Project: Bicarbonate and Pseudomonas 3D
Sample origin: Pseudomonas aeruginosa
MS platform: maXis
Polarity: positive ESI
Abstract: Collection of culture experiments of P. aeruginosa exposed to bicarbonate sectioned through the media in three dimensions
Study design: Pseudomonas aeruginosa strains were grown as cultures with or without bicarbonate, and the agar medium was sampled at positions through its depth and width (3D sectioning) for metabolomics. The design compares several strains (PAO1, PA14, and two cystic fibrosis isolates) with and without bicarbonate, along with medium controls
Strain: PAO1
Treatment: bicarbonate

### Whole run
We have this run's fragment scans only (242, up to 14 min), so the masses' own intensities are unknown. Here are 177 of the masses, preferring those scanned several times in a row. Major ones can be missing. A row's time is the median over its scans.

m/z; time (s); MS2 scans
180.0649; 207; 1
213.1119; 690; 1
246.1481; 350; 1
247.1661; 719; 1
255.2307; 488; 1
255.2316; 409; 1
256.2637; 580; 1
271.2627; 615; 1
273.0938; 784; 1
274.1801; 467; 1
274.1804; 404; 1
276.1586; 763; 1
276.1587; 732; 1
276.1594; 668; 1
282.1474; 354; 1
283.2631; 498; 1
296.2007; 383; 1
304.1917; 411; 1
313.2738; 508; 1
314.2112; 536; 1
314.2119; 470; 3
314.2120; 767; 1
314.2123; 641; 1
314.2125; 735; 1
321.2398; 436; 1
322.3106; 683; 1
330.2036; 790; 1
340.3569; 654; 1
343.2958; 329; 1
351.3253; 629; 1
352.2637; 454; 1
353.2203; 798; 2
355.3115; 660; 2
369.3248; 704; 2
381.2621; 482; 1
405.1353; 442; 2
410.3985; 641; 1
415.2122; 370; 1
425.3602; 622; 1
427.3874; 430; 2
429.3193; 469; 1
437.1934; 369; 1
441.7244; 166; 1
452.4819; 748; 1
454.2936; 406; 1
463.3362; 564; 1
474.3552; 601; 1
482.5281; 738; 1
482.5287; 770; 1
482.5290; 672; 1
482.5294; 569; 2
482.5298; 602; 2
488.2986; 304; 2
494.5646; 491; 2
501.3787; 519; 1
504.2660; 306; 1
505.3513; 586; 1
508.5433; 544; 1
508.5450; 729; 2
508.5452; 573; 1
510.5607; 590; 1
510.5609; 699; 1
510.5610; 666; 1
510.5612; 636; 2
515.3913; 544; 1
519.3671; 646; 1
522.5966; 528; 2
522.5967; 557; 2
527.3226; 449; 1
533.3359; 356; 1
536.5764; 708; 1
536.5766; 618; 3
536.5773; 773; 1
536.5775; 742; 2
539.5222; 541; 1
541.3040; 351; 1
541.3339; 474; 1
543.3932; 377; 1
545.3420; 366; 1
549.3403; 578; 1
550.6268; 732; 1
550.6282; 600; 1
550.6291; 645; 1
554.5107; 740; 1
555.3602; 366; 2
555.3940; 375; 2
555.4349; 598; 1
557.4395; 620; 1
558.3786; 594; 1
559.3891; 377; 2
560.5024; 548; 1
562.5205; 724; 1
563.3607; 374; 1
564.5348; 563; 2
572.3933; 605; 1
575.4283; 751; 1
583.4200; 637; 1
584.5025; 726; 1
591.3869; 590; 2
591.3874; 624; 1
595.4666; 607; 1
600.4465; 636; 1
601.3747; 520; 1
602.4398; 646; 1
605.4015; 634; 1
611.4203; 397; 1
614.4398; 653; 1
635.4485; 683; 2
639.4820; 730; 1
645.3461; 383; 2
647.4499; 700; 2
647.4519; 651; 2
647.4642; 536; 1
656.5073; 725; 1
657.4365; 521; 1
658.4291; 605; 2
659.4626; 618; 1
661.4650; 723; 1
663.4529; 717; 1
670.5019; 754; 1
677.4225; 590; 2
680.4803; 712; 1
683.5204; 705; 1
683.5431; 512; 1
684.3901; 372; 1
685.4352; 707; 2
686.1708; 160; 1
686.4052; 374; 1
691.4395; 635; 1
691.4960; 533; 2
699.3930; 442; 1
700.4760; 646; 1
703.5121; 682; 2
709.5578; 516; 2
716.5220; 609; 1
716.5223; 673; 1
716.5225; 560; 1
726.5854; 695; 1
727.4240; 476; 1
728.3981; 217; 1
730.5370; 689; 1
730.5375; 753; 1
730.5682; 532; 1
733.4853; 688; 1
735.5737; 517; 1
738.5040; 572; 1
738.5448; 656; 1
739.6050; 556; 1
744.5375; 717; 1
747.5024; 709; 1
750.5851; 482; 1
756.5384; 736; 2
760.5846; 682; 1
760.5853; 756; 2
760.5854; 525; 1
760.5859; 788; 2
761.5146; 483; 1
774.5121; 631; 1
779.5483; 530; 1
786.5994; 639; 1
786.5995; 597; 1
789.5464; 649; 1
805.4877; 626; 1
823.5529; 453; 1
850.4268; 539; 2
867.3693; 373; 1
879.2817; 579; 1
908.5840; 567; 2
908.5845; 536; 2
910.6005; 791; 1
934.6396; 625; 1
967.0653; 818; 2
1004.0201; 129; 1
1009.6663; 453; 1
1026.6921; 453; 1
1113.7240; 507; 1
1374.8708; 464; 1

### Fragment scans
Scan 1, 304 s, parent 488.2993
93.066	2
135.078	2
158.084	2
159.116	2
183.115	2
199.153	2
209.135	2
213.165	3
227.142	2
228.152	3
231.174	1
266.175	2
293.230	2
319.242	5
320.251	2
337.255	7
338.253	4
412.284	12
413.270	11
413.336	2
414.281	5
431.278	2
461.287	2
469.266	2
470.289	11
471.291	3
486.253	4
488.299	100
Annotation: glycocholic acid, CC(CCC(=O)NCC(=O)O)C1CCC2C3C(O)CC4CC(O)CCC4(C)C3CC(O)C12C or a close isomer (C26H43NO6, [M+Na]+). Estimated probability 0.93.
Structure candidates for C26H43NO6 [M+Na]+, most likely first:
- glycocholic acid, CC(CCC(=O)NCC(=O)O)C1CCC2C3C(O)CC4CC(O)CCC4(C)C3CC(O)C12C 0.29
- CC(CCC(=O)NCC(=O)O)C1CCC2C3(O)CCC4CC(O)CCC4(C)C3CC(O)C12C 0.10
- glycohyocholic acid, CC(CCC(=O)NCC(=O)O)C1CCC2C3C(O)C(O)C4CC(O)CCC4(C)C3CCC12C 0.09
- CC(CCC(=O)NCC(=O)O)C1CCC2C3CC(O)C4CC(O)CCC4(C)C3CC(O)C12C 0.04
- none of these 0.48
Fragment ions:
- m/z 488.299 precursor
- m/z 470.289 C26H41NNaO5+ loss of H2O
- m/z 461.287 C25H42NaO6+ loss of HCN
- m/z 413.270 C26H37O4+
- m/z 338.253 C16H36NO6+ loss of C10H7Na
- m/z 320.251 C24H32+•
- m/z 319.242 C24H31+
- m/z 293.230 C15H33O5+ loss of C11H10NNaO
- m/z 266.175 C15H24NO3+
- m/z 231.174 C16H23O+
- m/z 213.165 C16H21+
- m/z 159.116 C12H15+
- m/z 135.078 C7H12NaO+

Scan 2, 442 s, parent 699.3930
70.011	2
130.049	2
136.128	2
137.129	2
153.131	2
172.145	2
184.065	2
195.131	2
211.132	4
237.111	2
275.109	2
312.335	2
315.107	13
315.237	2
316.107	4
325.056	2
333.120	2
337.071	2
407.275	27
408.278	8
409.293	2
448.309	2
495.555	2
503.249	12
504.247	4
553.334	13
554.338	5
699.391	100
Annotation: C34H60NaO13+; most likely C34H60O13 as [M+Na]+. No structure assigned. Estimated probability 0.93.
Structure candidates for C34H60O13 [M+Na]+, most likely first:
- CCCCCCCC=CC(CC(=O)O)OC(=O)CC(CCCCCCC)OC1OC(C)C(O)C(O)C1OC1OC(C)C(O)C(O)C1O (in silico) 0.12
- none of these 0.88
Fragment ions:
- m/z 699.391 precursor
- m/z 553.334 C28H50NaO9+ loss of C6H10O4
- m/z 407.275 C22H40NaO5+
- m/z 333.120 C14H21O9+
- m/z 325.056 C14H13O9+
- m/z 275.109 C10H20NaO7+
- m/z 211.132 C12H19O3+

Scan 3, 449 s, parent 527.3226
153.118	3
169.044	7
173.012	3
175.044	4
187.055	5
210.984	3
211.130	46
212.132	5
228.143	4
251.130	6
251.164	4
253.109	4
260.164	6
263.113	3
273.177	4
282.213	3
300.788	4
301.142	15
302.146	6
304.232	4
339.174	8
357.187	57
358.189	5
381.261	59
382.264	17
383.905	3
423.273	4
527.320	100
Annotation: Likely Rha-C10-C10, CCCCCCCC(CC(=O)O)OC(=O)CC(CCCCCCC)OC1OC(C)C(O)C(O)C1O or a close isomer (C26H48O9, [M+Na]+). This scan alone may not settle the call. Estimated probability 0.84.
Structure candidates for C26H48O9 [M+Na]+, most likely first:
- Rha-C10-C10, CCCCCCCC(CC(=O)O)OC(=O)CC(CCCCCCC)OC1OC(C)C(O)C(O)C1O 0.39
- none of these 0.61
Fragment ions:
- m/z 527.320 precursor
- m/z 381.261 C20H38NaO5+ loss of C6H10O4
- m/z 263.113 C11H19O7+
- m/z 251.164 C15H23O3+
- m/z 211.130 C10H20NaO3+

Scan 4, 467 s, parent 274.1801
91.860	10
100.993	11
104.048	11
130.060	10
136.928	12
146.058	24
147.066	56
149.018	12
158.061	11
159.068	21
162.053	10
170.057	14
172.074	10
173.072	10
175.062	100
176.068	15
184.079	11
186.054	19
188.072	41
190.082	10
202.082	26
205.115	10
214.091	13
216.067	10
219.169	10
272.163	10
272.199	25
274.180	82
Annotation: C17H24NO2+; most likely C17H23NO2 as [M+H]+. No structure assigned. Some main peaks are unassigned, so the spectrum may be mixed.

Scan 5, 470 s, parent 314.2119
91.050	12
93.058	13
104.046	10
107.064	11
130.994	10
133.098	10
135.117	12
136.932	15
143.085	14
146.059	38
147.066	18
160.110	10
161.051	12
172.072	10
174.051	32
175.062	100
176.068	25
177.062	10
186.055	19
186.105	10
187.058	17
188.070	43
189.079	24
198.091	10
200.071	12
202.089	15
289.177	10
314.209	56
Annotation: C20H28NO2+; most likely C20H27NO2 as [M+H]+. No structure assigned. Estimated probability 0.77.
Structure candidates for C20H27NO2 [M+H]+, most likely first:
- 1-hydroxy-2-[(Z)-undec-4-enyl]quinolin-4-one, CCCCCCC=CCCCc1cc(=O)c2ccccc2n1O 0.18
- 2-((Z)-undec-4'-enyl)-4-hydroxyquinoline N-oxide, CCCCCCC=CCCCc1cc(O)c2ccccc2[n+]1[O-] 0.03
- none of these 0.79
Fragment ions:
- m/z 314.209 precursor
- m/z 200.071 C12H10NO2+ loss of C8H18
- m/z 198.091 C13H12NO+ loss of C7H16O
- m/z 189.079 C11H11NO2+•
- m/z 188.070 C11H10NO2+ loss of C9H18
- m/z 186.055 C11H8NO2+ loss of C9H20
- m/z 175.062 C10H9NO2+•
- m/z 146.059 C9H8NO+ loss of C11H20O
- m/z 143.085 C11H11+ loss of C9H17NO2
- m/z 135.117 C10H15+ loss of C10H13NO2
- m/z 93.058 C6H7N+•

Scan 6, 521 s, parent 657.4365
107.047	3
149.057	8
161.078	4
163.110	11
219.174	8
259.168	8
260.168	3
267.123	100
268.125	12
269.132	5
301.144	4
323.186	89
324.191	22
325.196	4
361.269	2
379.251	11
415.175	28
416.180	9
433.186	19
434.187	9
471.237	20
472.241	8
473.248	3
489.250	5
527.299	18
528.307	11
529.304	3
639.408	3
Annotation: Tentatively CC(C)(C)c1cc(CCC(=O)OCC(CO)(CO)COC(=O)CCc2cc(C(C)(C)C)c(O)c(C(C)(C)C)c2)cc(C(C)(C)C)c1O (C39H60O8, [M+H]+). Estimated probability 0.64.
Structure candidates for C39H60O8 [M+H]+, most likely first:
- CC(C)(C)c1cc(CCC(=O)OCC(CO)(CO)COC(=O)CCc2cc(C(C)(C)C)c(O)c(C(C)(C)C)c2)cc(C(C)(C)C)c1O 0.64
- CC(C)(C)c1cc(CCC(=O)OCC(C)(COC(=O)CCc2cc(C(C)(C)C)c(O)c(C(C)(C)C)c2)C(O)O)cc(C(C)(C)C)c1O 0.07
- none of these 0.29
Fragment ions:
- m/z 528.307 C31H44O7+•
- m/z 527.299 C31H43O7+ loss of C8H18O
- m/z 489.250 C27H37O8+ loss of C12H24
- m/z 471.237 C27H35O7+ loss of C12H26O
- m/z 433.186 C23H29O8+
- m/z 415.175 C23H27O7+
- m/z 323.186 C18H27O5+
- m/z 267.123 C14H19O5+
- m/z 259.168 C17H23O2+
- m/z 219.174 C15H23O+
- m/z 163.110 C11H15O+

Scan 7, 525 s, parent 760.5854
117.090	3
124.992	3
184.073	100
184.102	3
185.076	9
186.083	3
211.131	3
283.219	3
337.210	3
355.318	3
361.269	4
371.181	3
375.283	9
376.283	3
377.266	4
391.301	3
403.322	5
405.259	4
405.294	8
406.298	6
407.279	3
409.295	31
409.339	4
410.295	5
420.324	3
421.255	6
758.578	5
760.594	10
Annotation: phosphatidylcholine; PC 34:1; C42H82NO8P; [M+H]+.
Fragment ions:
- m/z 409.295 C24H41O5+
- m/z 184.073 C5H15NO4P+

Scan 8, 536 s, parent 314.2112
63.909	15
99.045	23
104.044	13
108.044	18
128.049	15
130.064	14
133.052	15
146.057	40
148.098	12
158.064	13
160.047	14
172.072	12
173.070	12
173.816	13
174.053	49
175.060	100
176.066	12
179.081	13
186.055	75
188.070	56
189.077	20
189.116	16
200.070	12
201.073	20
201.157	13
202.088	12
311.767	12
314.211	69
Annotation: C20H28NO2+; most likely C20H27NO2 as [M+H]+. No structure assigned. Some main peaks are unassigned, so the spectrum may be mixed.

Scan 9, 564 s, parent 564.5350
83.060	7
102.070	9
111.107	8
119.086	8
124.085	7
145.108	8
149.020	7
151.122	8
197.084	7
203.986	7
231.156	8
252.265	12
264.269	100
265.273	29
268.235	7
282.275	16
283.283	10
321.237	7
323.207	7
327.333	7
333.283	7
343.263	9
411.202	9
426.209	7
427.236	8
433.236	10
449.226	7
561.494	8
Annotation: C36H70NO3+; most likely C36H69NO3 as [M+H]+. No structure assigned. Estimated probability 0.92.
Fragment ions:
- m/z 264.269 C18H34N+
- m/z 119.086 C9H11+

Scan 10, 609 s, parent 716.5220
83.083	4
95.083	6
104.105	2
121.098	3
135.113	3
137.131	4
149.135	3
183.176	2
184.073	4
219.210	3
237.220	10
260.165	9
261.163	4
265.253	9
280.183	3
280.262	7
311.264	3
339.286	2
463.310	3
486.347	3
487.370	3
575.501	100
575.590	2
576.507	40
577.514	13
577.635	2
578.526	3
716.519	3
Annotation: phosphatidylethanolamine; PE 34:2; C39H74NO8P; [M+H]+.
Fragment ions:
- m/z 716.519 precursor
- m/z 575.501 C37H67O4+ loss of C2H8NO4P
- m/z 280.262 C18H34NO+
- m/z 265.253 C18H33O+
- m/z 260.165 C16H22NO2+
- m/z 237.220 C16H29O+

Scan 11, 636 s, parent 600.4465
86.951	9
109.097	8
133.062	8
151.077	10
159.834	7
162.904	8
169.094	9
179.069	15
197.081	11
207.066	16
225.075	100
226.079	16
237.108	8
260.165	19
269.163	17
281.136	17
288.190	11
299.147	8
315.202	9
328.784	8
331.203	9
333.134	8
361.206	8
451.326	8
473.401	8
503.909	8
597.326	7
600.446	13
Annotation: C33H62NO8+; most likely C33H58O8 as [M+NH4]+. No structure assigned. This scan alone may not settle the call. Estimated probability 0.77.
Fragment ions:
- m/z 600.446 precursor
- m/z 473.401 C31H53O3+
- m/z 451.326 C23H47O8+ loss of C10H15N
- m/z 299.147 C15H23O6+
- m/z 281.136 C15H21O5+
- m/z 269.163 C14H23NO4+•
- m/z 260.165 C16H22NO2+
- m/z 225.075 C11H13O5+
- m/z 207.066 C11H11O4+
- m/z 197.081 C10H13O4+
- m/z 179.069 C10H11O3+

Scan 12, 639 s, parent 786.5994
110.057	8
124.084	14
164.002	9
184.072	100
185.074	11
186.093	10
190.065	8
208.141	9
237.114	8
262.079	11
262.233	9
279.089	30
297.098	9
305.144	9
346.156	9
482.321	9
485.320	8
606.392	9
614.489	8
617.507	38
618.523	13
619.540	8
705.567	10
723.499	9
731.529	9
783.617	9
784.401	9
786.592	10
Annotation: phosphatidylcholine; PC 36:2; C44H84NO8P; [M+H]+. Sum composition; the individual chains are not resolved.
Fragment ions:
- m/z 786.592 precursor
- m/z 614.489 C35H69NO5P+ loss of C9H16O3
- m/z 485.320 C23H50O8P+
- m/z 482.321 C23H49NO7P+
- m/z 190.065 C14H8N+
- m/z 184.072 C5H15NO4P+

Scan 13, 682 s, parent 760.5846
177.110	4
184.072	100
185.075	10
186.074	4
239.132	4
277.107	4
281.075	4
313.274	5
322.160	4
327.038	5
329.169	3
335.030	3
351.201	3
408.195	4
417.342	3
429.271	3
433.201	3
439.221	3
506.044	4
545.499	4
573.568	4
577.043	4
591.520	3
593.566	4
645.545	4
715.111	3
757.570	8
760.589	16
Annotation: Fragments are those of a phosphatidylcholine. Mass fits PC 34:1, C42H82NO8P, as [M+H]+. Only the total of carbons and double bonds is known.
Fragment ions:
- m/z 760.589 precursor
- m/z 313.274 C19H37O3+
- m/z 277.107 C15H17O5+
- m/z 184.072 C5H15NO4P+

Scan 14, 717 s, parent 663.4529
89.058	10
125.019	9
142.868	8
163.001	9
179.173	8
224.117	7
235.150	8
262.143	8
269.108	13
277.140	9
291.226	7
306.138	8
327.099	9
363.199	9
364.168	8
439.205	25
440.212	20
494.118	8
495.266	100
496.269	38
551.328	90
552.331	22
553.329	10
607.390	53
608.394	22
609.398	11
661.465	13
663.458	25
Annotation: C42H63O4P, [M+H]+: Tris(2,4-di-tert-butylphenyl)phosphate or an isomer (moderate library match). CC(C)(C)c1ccc(OP(=O)(Oc2ccc(C(C)(C)C)cc2C(C)(C)C)Oc2ccc(C(C)(C)C)cc2C(C)(C)C)c(C(C)(C)C)c1.
Fragment ions:
- m/z 663.458 precursor
- m/z 607.390 C38H56O4P+ loss of C4H8
- m/z 551.328 C34H48O4P+ loss of C8H16
- m/z 495.266 C30H40O4P+ loss of C12H24
- m/z 440.212 C26H33O4P+•
- m/z 439.205 C26H32O4P+

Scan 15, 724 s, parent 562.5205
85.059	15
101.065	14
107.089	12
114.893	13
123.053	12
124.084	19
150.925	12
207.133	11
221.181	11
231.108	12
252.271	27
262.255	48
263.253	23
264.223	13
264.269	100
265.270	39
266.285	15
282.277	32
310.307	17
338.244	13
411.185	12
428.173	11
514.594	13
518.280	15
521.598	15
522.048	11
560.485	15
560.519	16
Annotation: Fragments are those of a ceramide. Mass fits Cer 36:3;O2, C36H67NO3, as [M+H]+. Only the total of carbons and double bonds is known.
Fragment ions:
- m/z 282.277 C18H36NO+
- m/z 266.285 C18H36N+
- m/z 264.269 C18H34N+

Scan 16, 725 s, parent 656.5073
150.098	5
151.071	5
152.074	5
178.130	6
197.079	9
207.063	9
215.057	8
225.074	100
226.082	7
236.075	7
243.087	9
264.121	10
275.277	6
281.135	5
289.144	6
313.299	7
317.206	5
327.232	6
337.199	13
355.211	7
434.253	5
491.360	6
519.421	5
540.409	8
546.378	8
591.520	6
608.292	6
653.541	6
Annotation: C37H70NO8+; most likely C37H66O8 as [M+NH4]+. No structure assigned. This scan alone may not settle the call. Estimated probability 0.75.
Fragment ions:
- m/z 519.421 C29H59O7+ loss of C8H11NO
- m/z 491.360 C26H51O8+ loss of C11H19N
- m/z 355.211 C19H31O6+
- m/z 337.199 C19H29O5+
- m/z 327.232 C22H31O2+
- m/z 289.144 C17H21O4+
- m/z 264.121 C14H18NO4+
- m/z 243.087 C11H15O6+
- m/z 236.075 C8H14NO7+
- m/z 225.074 C11H13O5+
- m/z 197.079 C10H13O4+

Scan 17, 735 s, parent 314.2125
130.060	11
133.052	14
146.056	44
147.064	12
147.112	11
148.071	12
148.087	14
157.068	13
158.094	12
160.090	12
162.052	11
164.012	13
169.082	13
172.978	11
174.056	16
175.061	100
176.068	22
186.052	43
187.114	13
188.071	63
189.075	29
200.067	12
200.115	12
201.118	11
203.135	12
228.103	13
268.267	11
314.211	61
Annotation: C20H28NO2+; most likely C20H27NO2 as [M+H]+. No structure assigned. Some main peaks are unassigned, so the spectrum may be mixed.

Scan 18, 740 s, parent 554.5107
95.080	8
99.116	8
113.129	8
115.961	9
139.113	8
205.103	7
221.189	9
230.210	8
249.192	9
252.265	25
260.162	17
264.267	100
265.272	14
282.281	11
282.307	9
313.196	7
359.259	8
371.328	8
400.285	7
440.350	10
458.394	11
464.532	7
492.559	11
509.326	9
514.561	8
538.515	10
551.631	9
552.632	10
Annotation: Likely the lipid Cer 34:1;O3 (C34H67NO4, [M+H]+). Estimated probability 0.74.
Fragment ions:
- m/z 282.281 C18H36NO+
- m/z 264.267 C18H34N+
- m/z 230.210 C13H28NO2+
- m/z 221.189 C15H25O+
- m/z 99.116 C7H15+

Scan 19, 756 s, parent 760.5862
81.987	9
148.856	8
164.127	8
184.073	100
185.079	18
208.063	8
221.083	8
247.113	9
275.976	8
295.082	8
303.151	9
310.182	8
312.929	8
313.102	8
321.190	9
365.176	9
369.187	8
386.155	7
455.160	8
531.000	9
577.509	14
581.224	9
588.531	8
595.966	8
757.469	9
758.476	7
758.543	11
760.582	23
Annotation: Level 3: PC 34:1 | C42H82NO8P | [M+H]+. Only the total of carbons and double bonds is known.
Fragment ions:
- m/z 760.582 precursor
- m/z 247.113 C18H15O+
- m/z 185.079 C9H13O4+
- m/z 184.073 C5H15NO4P+
- m/z 164.127 C7H18NO3+

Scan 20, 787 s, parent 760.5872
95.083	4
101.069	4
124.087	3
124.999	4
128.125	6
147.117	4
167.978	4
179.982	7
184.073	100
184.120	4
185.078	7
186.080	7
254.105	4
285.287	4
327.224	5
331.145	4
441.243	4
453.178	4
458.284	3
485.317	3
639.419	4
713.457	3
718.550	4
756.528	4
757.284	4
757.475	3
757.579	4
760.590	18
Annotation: Level 3: PC 34:1 | C42H82NO8P | [M+H]+.
Fragment ions:
- m/z 760.590 precursor
- m/z 184.073 C5H15NO4P+

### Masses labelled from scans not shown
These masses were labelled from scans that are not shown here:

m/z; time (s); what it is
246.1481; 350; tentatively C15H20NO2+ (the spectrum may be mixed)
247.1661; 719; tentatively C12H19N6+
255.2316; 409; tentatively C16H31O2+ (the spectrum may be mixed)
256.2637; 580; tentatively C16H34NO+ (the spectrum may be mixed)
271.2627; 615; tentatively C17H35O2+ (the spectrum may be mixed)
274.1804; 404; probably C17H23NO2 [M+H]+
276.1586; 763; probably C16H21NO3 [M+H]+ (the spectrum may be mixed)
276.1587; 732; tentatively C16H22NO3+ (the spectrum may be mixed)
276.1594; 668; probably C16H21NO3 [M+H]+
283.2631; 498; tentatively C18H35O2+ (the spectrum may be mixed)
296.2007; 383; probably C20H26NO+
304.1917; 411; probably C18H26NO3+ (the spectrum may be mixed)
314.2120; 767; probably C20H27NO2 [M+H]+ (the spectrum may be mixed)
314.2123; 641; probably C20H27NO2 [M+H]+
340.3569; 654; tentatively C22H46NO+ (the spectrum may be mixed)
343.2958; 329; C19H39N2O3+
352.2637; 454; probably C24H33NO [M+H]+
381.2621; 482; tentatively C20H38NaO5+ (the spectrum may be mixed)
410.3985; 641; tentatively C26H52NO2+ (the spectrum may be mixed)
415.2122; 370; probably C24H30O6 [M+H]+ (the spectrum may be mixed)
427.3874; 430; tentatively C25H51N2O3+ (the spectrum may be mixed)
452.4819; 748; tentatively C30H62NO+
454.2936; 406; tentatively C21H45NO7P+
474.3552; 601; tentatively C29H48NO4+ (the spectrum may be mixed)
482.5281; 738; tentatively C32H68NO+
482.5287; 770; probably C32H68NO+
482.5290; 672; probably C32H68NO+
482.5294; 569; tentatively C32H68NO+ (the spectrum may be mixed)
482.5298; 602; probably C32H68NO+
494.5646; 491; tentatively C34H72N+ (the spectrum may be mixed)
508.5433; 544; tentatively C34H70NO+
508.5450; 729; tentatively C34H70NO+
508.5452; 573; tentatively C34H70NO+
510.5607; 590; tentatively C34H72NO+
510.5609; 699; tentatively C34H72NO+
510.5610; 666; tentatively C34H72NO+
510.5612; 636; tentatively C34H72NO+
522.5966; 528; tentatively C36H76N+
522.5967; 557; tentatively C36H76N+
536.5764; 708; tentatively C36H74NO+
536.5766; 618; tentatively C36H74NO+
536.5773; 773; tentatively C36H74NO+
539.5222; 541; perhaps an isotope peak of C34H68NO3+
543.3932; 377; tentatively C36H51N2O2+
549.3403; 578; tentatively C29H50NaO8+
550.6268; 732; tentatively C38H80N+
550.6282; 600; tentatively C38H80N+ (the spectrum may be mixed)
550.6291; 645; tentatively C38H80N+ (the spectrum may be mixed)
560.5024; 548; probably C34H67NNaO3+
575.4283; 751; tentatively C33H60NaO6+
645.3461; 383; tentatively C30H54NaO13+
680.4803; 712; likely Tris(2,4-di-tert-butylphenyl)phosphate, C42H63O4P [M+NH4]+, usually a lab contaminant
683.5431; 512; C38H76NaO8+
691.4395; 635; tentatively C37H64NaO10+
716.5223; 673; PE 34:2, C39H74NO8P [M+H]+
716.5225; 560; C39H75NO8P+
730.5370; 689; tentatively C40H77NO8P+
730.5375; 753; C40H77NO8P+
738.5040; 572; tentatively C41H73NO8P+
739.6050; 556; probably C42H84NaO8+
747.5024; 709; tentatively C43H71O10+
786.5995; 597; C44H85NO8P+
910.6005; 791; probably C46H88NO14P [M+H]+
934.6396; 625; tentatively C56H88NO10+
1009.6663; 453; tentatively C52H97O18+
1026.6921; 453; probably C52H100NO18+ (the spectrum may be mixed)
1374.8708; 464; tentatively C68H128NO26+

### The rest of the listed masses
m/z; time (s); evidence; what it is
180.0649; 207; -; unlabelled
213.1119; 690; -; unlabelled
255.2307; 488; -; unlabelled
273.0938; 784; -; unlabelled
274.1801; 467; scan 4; probably C17H23NO2 [M+H]+ (the spectrum may be mixed)
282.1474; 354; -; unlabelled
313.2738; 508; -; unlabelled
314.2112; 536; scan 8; probably C20H27NO2 [M+H]+ (the spectrum may be mixed)
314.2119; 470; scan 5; probably C20H27NO2 [M+H]+
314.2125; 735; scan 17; probably C20H27NO2 [M+H]+ (the spectrum may be mixed)
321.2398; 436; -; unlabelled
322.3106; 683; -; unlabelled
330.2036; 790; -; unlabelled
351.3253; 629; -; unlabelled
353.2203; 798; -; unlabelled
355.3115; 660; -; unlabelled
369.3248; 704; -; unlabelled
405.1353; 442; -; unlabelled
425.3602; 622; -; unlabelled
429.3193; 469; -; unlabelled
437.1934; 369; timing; probably [M+Na]+ of the molecule that gives 415.2122 (C24H30O6)
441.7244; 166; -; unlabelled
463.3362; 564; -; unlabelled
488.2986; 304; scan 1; glycocholic acid or an isomer, C26H43NO6 [M+Na]+
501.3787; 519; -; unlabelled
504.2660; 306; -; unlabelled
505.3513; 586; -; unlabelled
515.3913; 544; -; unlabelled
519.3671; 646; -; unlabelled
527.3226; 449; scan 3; likely Rha-C10-C10 or an isomer, C26H48O9 [M+Na]+
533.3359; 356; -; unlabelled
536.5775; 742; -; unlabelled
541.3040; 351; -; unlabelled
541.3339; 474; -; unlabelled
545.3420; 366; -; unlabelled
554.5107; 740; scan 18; likely Cer 34:1;O3, C34H67NO4 [M+H]+
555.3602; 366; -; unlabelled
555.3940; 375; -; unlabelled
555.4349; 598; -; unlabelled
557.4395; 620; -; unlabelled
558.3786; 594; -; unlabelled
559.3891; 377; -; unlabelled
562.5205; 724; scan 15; Cer 36:3;O2, C36H67NO3 [M+H]+
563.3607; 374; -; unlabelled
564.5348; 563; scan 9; probably C36H69NO3 [M+H]+
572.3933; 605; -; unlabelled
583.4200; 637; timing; probably [M+H]+ of the molecule that gives 600.4465 (C33H58O8)
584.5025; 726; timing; probably [M+Na]+ of the molecule that gives 562.5205 (Cer 36:3;O2)
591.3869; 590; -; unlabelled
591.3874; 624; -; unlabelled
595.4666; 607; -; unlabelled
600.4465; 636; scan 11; probably C33H58O8 [M+NH4]+
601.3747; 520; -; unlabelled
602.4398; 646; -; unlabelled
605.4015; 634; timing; probably [M+Na]+ of the molecule that gives 600.4465 (C33H58O8)
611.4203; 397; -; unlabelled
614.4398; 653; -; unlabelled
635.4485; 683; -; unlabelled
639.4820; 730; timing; probably [M+H]+ of the molecule that gives 656.5073 (C37H66O8)
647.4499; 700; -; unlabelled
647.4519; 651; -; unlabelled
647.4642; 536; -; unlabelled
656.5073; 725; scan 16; probably C37H66O8 [M+NH4]+
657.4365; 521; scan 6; tentatively CC(C)(C)c1cc(CCC(=O)OCC(CO)(CO)COC(=O)CCc2cc(C(C)(C)C)c(O)c(C(C)(C)C)c2)cc(C(C)(C)C)c1O, C39H60O8 [M+H]+, usually a lab contaminant
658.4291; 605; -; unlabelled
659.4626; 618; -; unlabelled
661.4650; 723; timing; probably [M+Na]+ of the molecule that gives 656.5073 (C37H66O8)
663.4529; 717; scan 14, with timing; probably [M+H]+ of the molecule that gives 680.4803 (likely Tris(2,4-di-tert-butylphenyl)phosphate), usually a lab contaminant
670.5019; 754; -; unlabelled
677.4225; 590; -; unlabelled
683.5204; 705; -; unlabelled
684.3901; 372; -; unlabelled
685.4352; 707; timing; probably [M+Na]+ of the molecule that gives 680.4803 (likely Tris(2,4-di-tert-butylphenyl)phosphate), usually a lab contaminant
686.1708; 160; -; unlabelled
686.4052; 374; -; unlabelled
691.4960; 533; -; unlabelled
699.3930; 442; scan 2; probably C34H60O13 [M+Na]+
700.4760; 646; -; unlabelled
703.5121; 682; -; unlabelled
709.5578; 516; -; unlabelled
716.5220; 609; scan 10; PE 34:2, C39H74NO8P [M+H]+
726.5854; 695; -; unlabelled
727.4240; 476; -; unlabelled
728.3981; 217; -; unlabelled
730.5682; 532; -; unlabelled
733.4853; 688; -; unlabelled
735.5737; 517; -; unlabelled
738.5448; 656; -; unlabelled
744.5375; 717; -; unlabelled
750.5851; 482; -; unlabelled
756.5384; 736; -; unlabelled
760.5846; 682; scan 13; PC 34:1, C42H82NO8P [M+H]+
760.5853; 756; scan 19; PC 34:1, C42H82NO8P [M+H]+
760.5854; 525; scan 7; PC 34:1, C42H82NO8P [M+H]+
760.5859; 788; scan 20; PC 34:1, C42H82NO8P [M+H]+
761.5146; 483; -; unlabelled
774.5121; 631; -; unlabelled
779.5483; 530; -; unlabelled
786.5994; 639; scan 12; PC 36:2, C44H84NO8P [M+H]+
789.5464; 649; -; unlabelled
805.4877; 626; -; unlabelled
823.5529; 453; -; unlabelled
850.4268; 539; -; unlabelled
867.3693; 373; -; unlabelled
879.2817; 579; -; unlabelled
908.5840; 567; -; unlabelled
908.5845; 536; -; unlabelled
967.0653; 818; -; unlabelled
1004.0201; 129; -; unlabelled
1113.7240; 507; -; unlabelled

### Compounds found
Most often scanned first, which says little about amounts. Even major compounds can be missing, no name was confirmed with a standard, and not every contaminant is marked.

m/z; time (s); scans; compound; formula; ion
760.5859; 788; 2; PC 34:1; C42H82NO8P; [M+H]+
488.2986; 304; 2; glycocholic acid or an isomer; C26H43NO6; [M+Na]+
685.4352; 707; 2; likely Tris(2,4-di-tert-butylphenyl)phosphate, usually a lab contaminant; C42H63O4P; probably [M+Na]+
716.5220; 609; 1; PE 34:2; C39H74NO8P; [M+H]+
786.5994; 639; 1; PC 36:2; C44H84NO8P; [M+H]+
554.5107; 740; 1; likely Cer 34:1;O3; C34H67NO4; [M+H]+
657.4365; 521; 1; tentatively CC(C)(C)c1cc(CCC(=O)OCC(CO)(CO)COC(=O)CCc2cc(C(C)(C)C)c(O)c(C(C)(C)C)c2)cc(C(C)(C)C)c1O, usually a lab contaminant; C39H60O8; [M+H]+
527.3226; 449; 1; likely Rha-C10-C10 or an isomer; C26H48O9; [M+Na]+
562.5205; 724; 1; Cer 36:3;O2; C36H67NO3; [M+H]+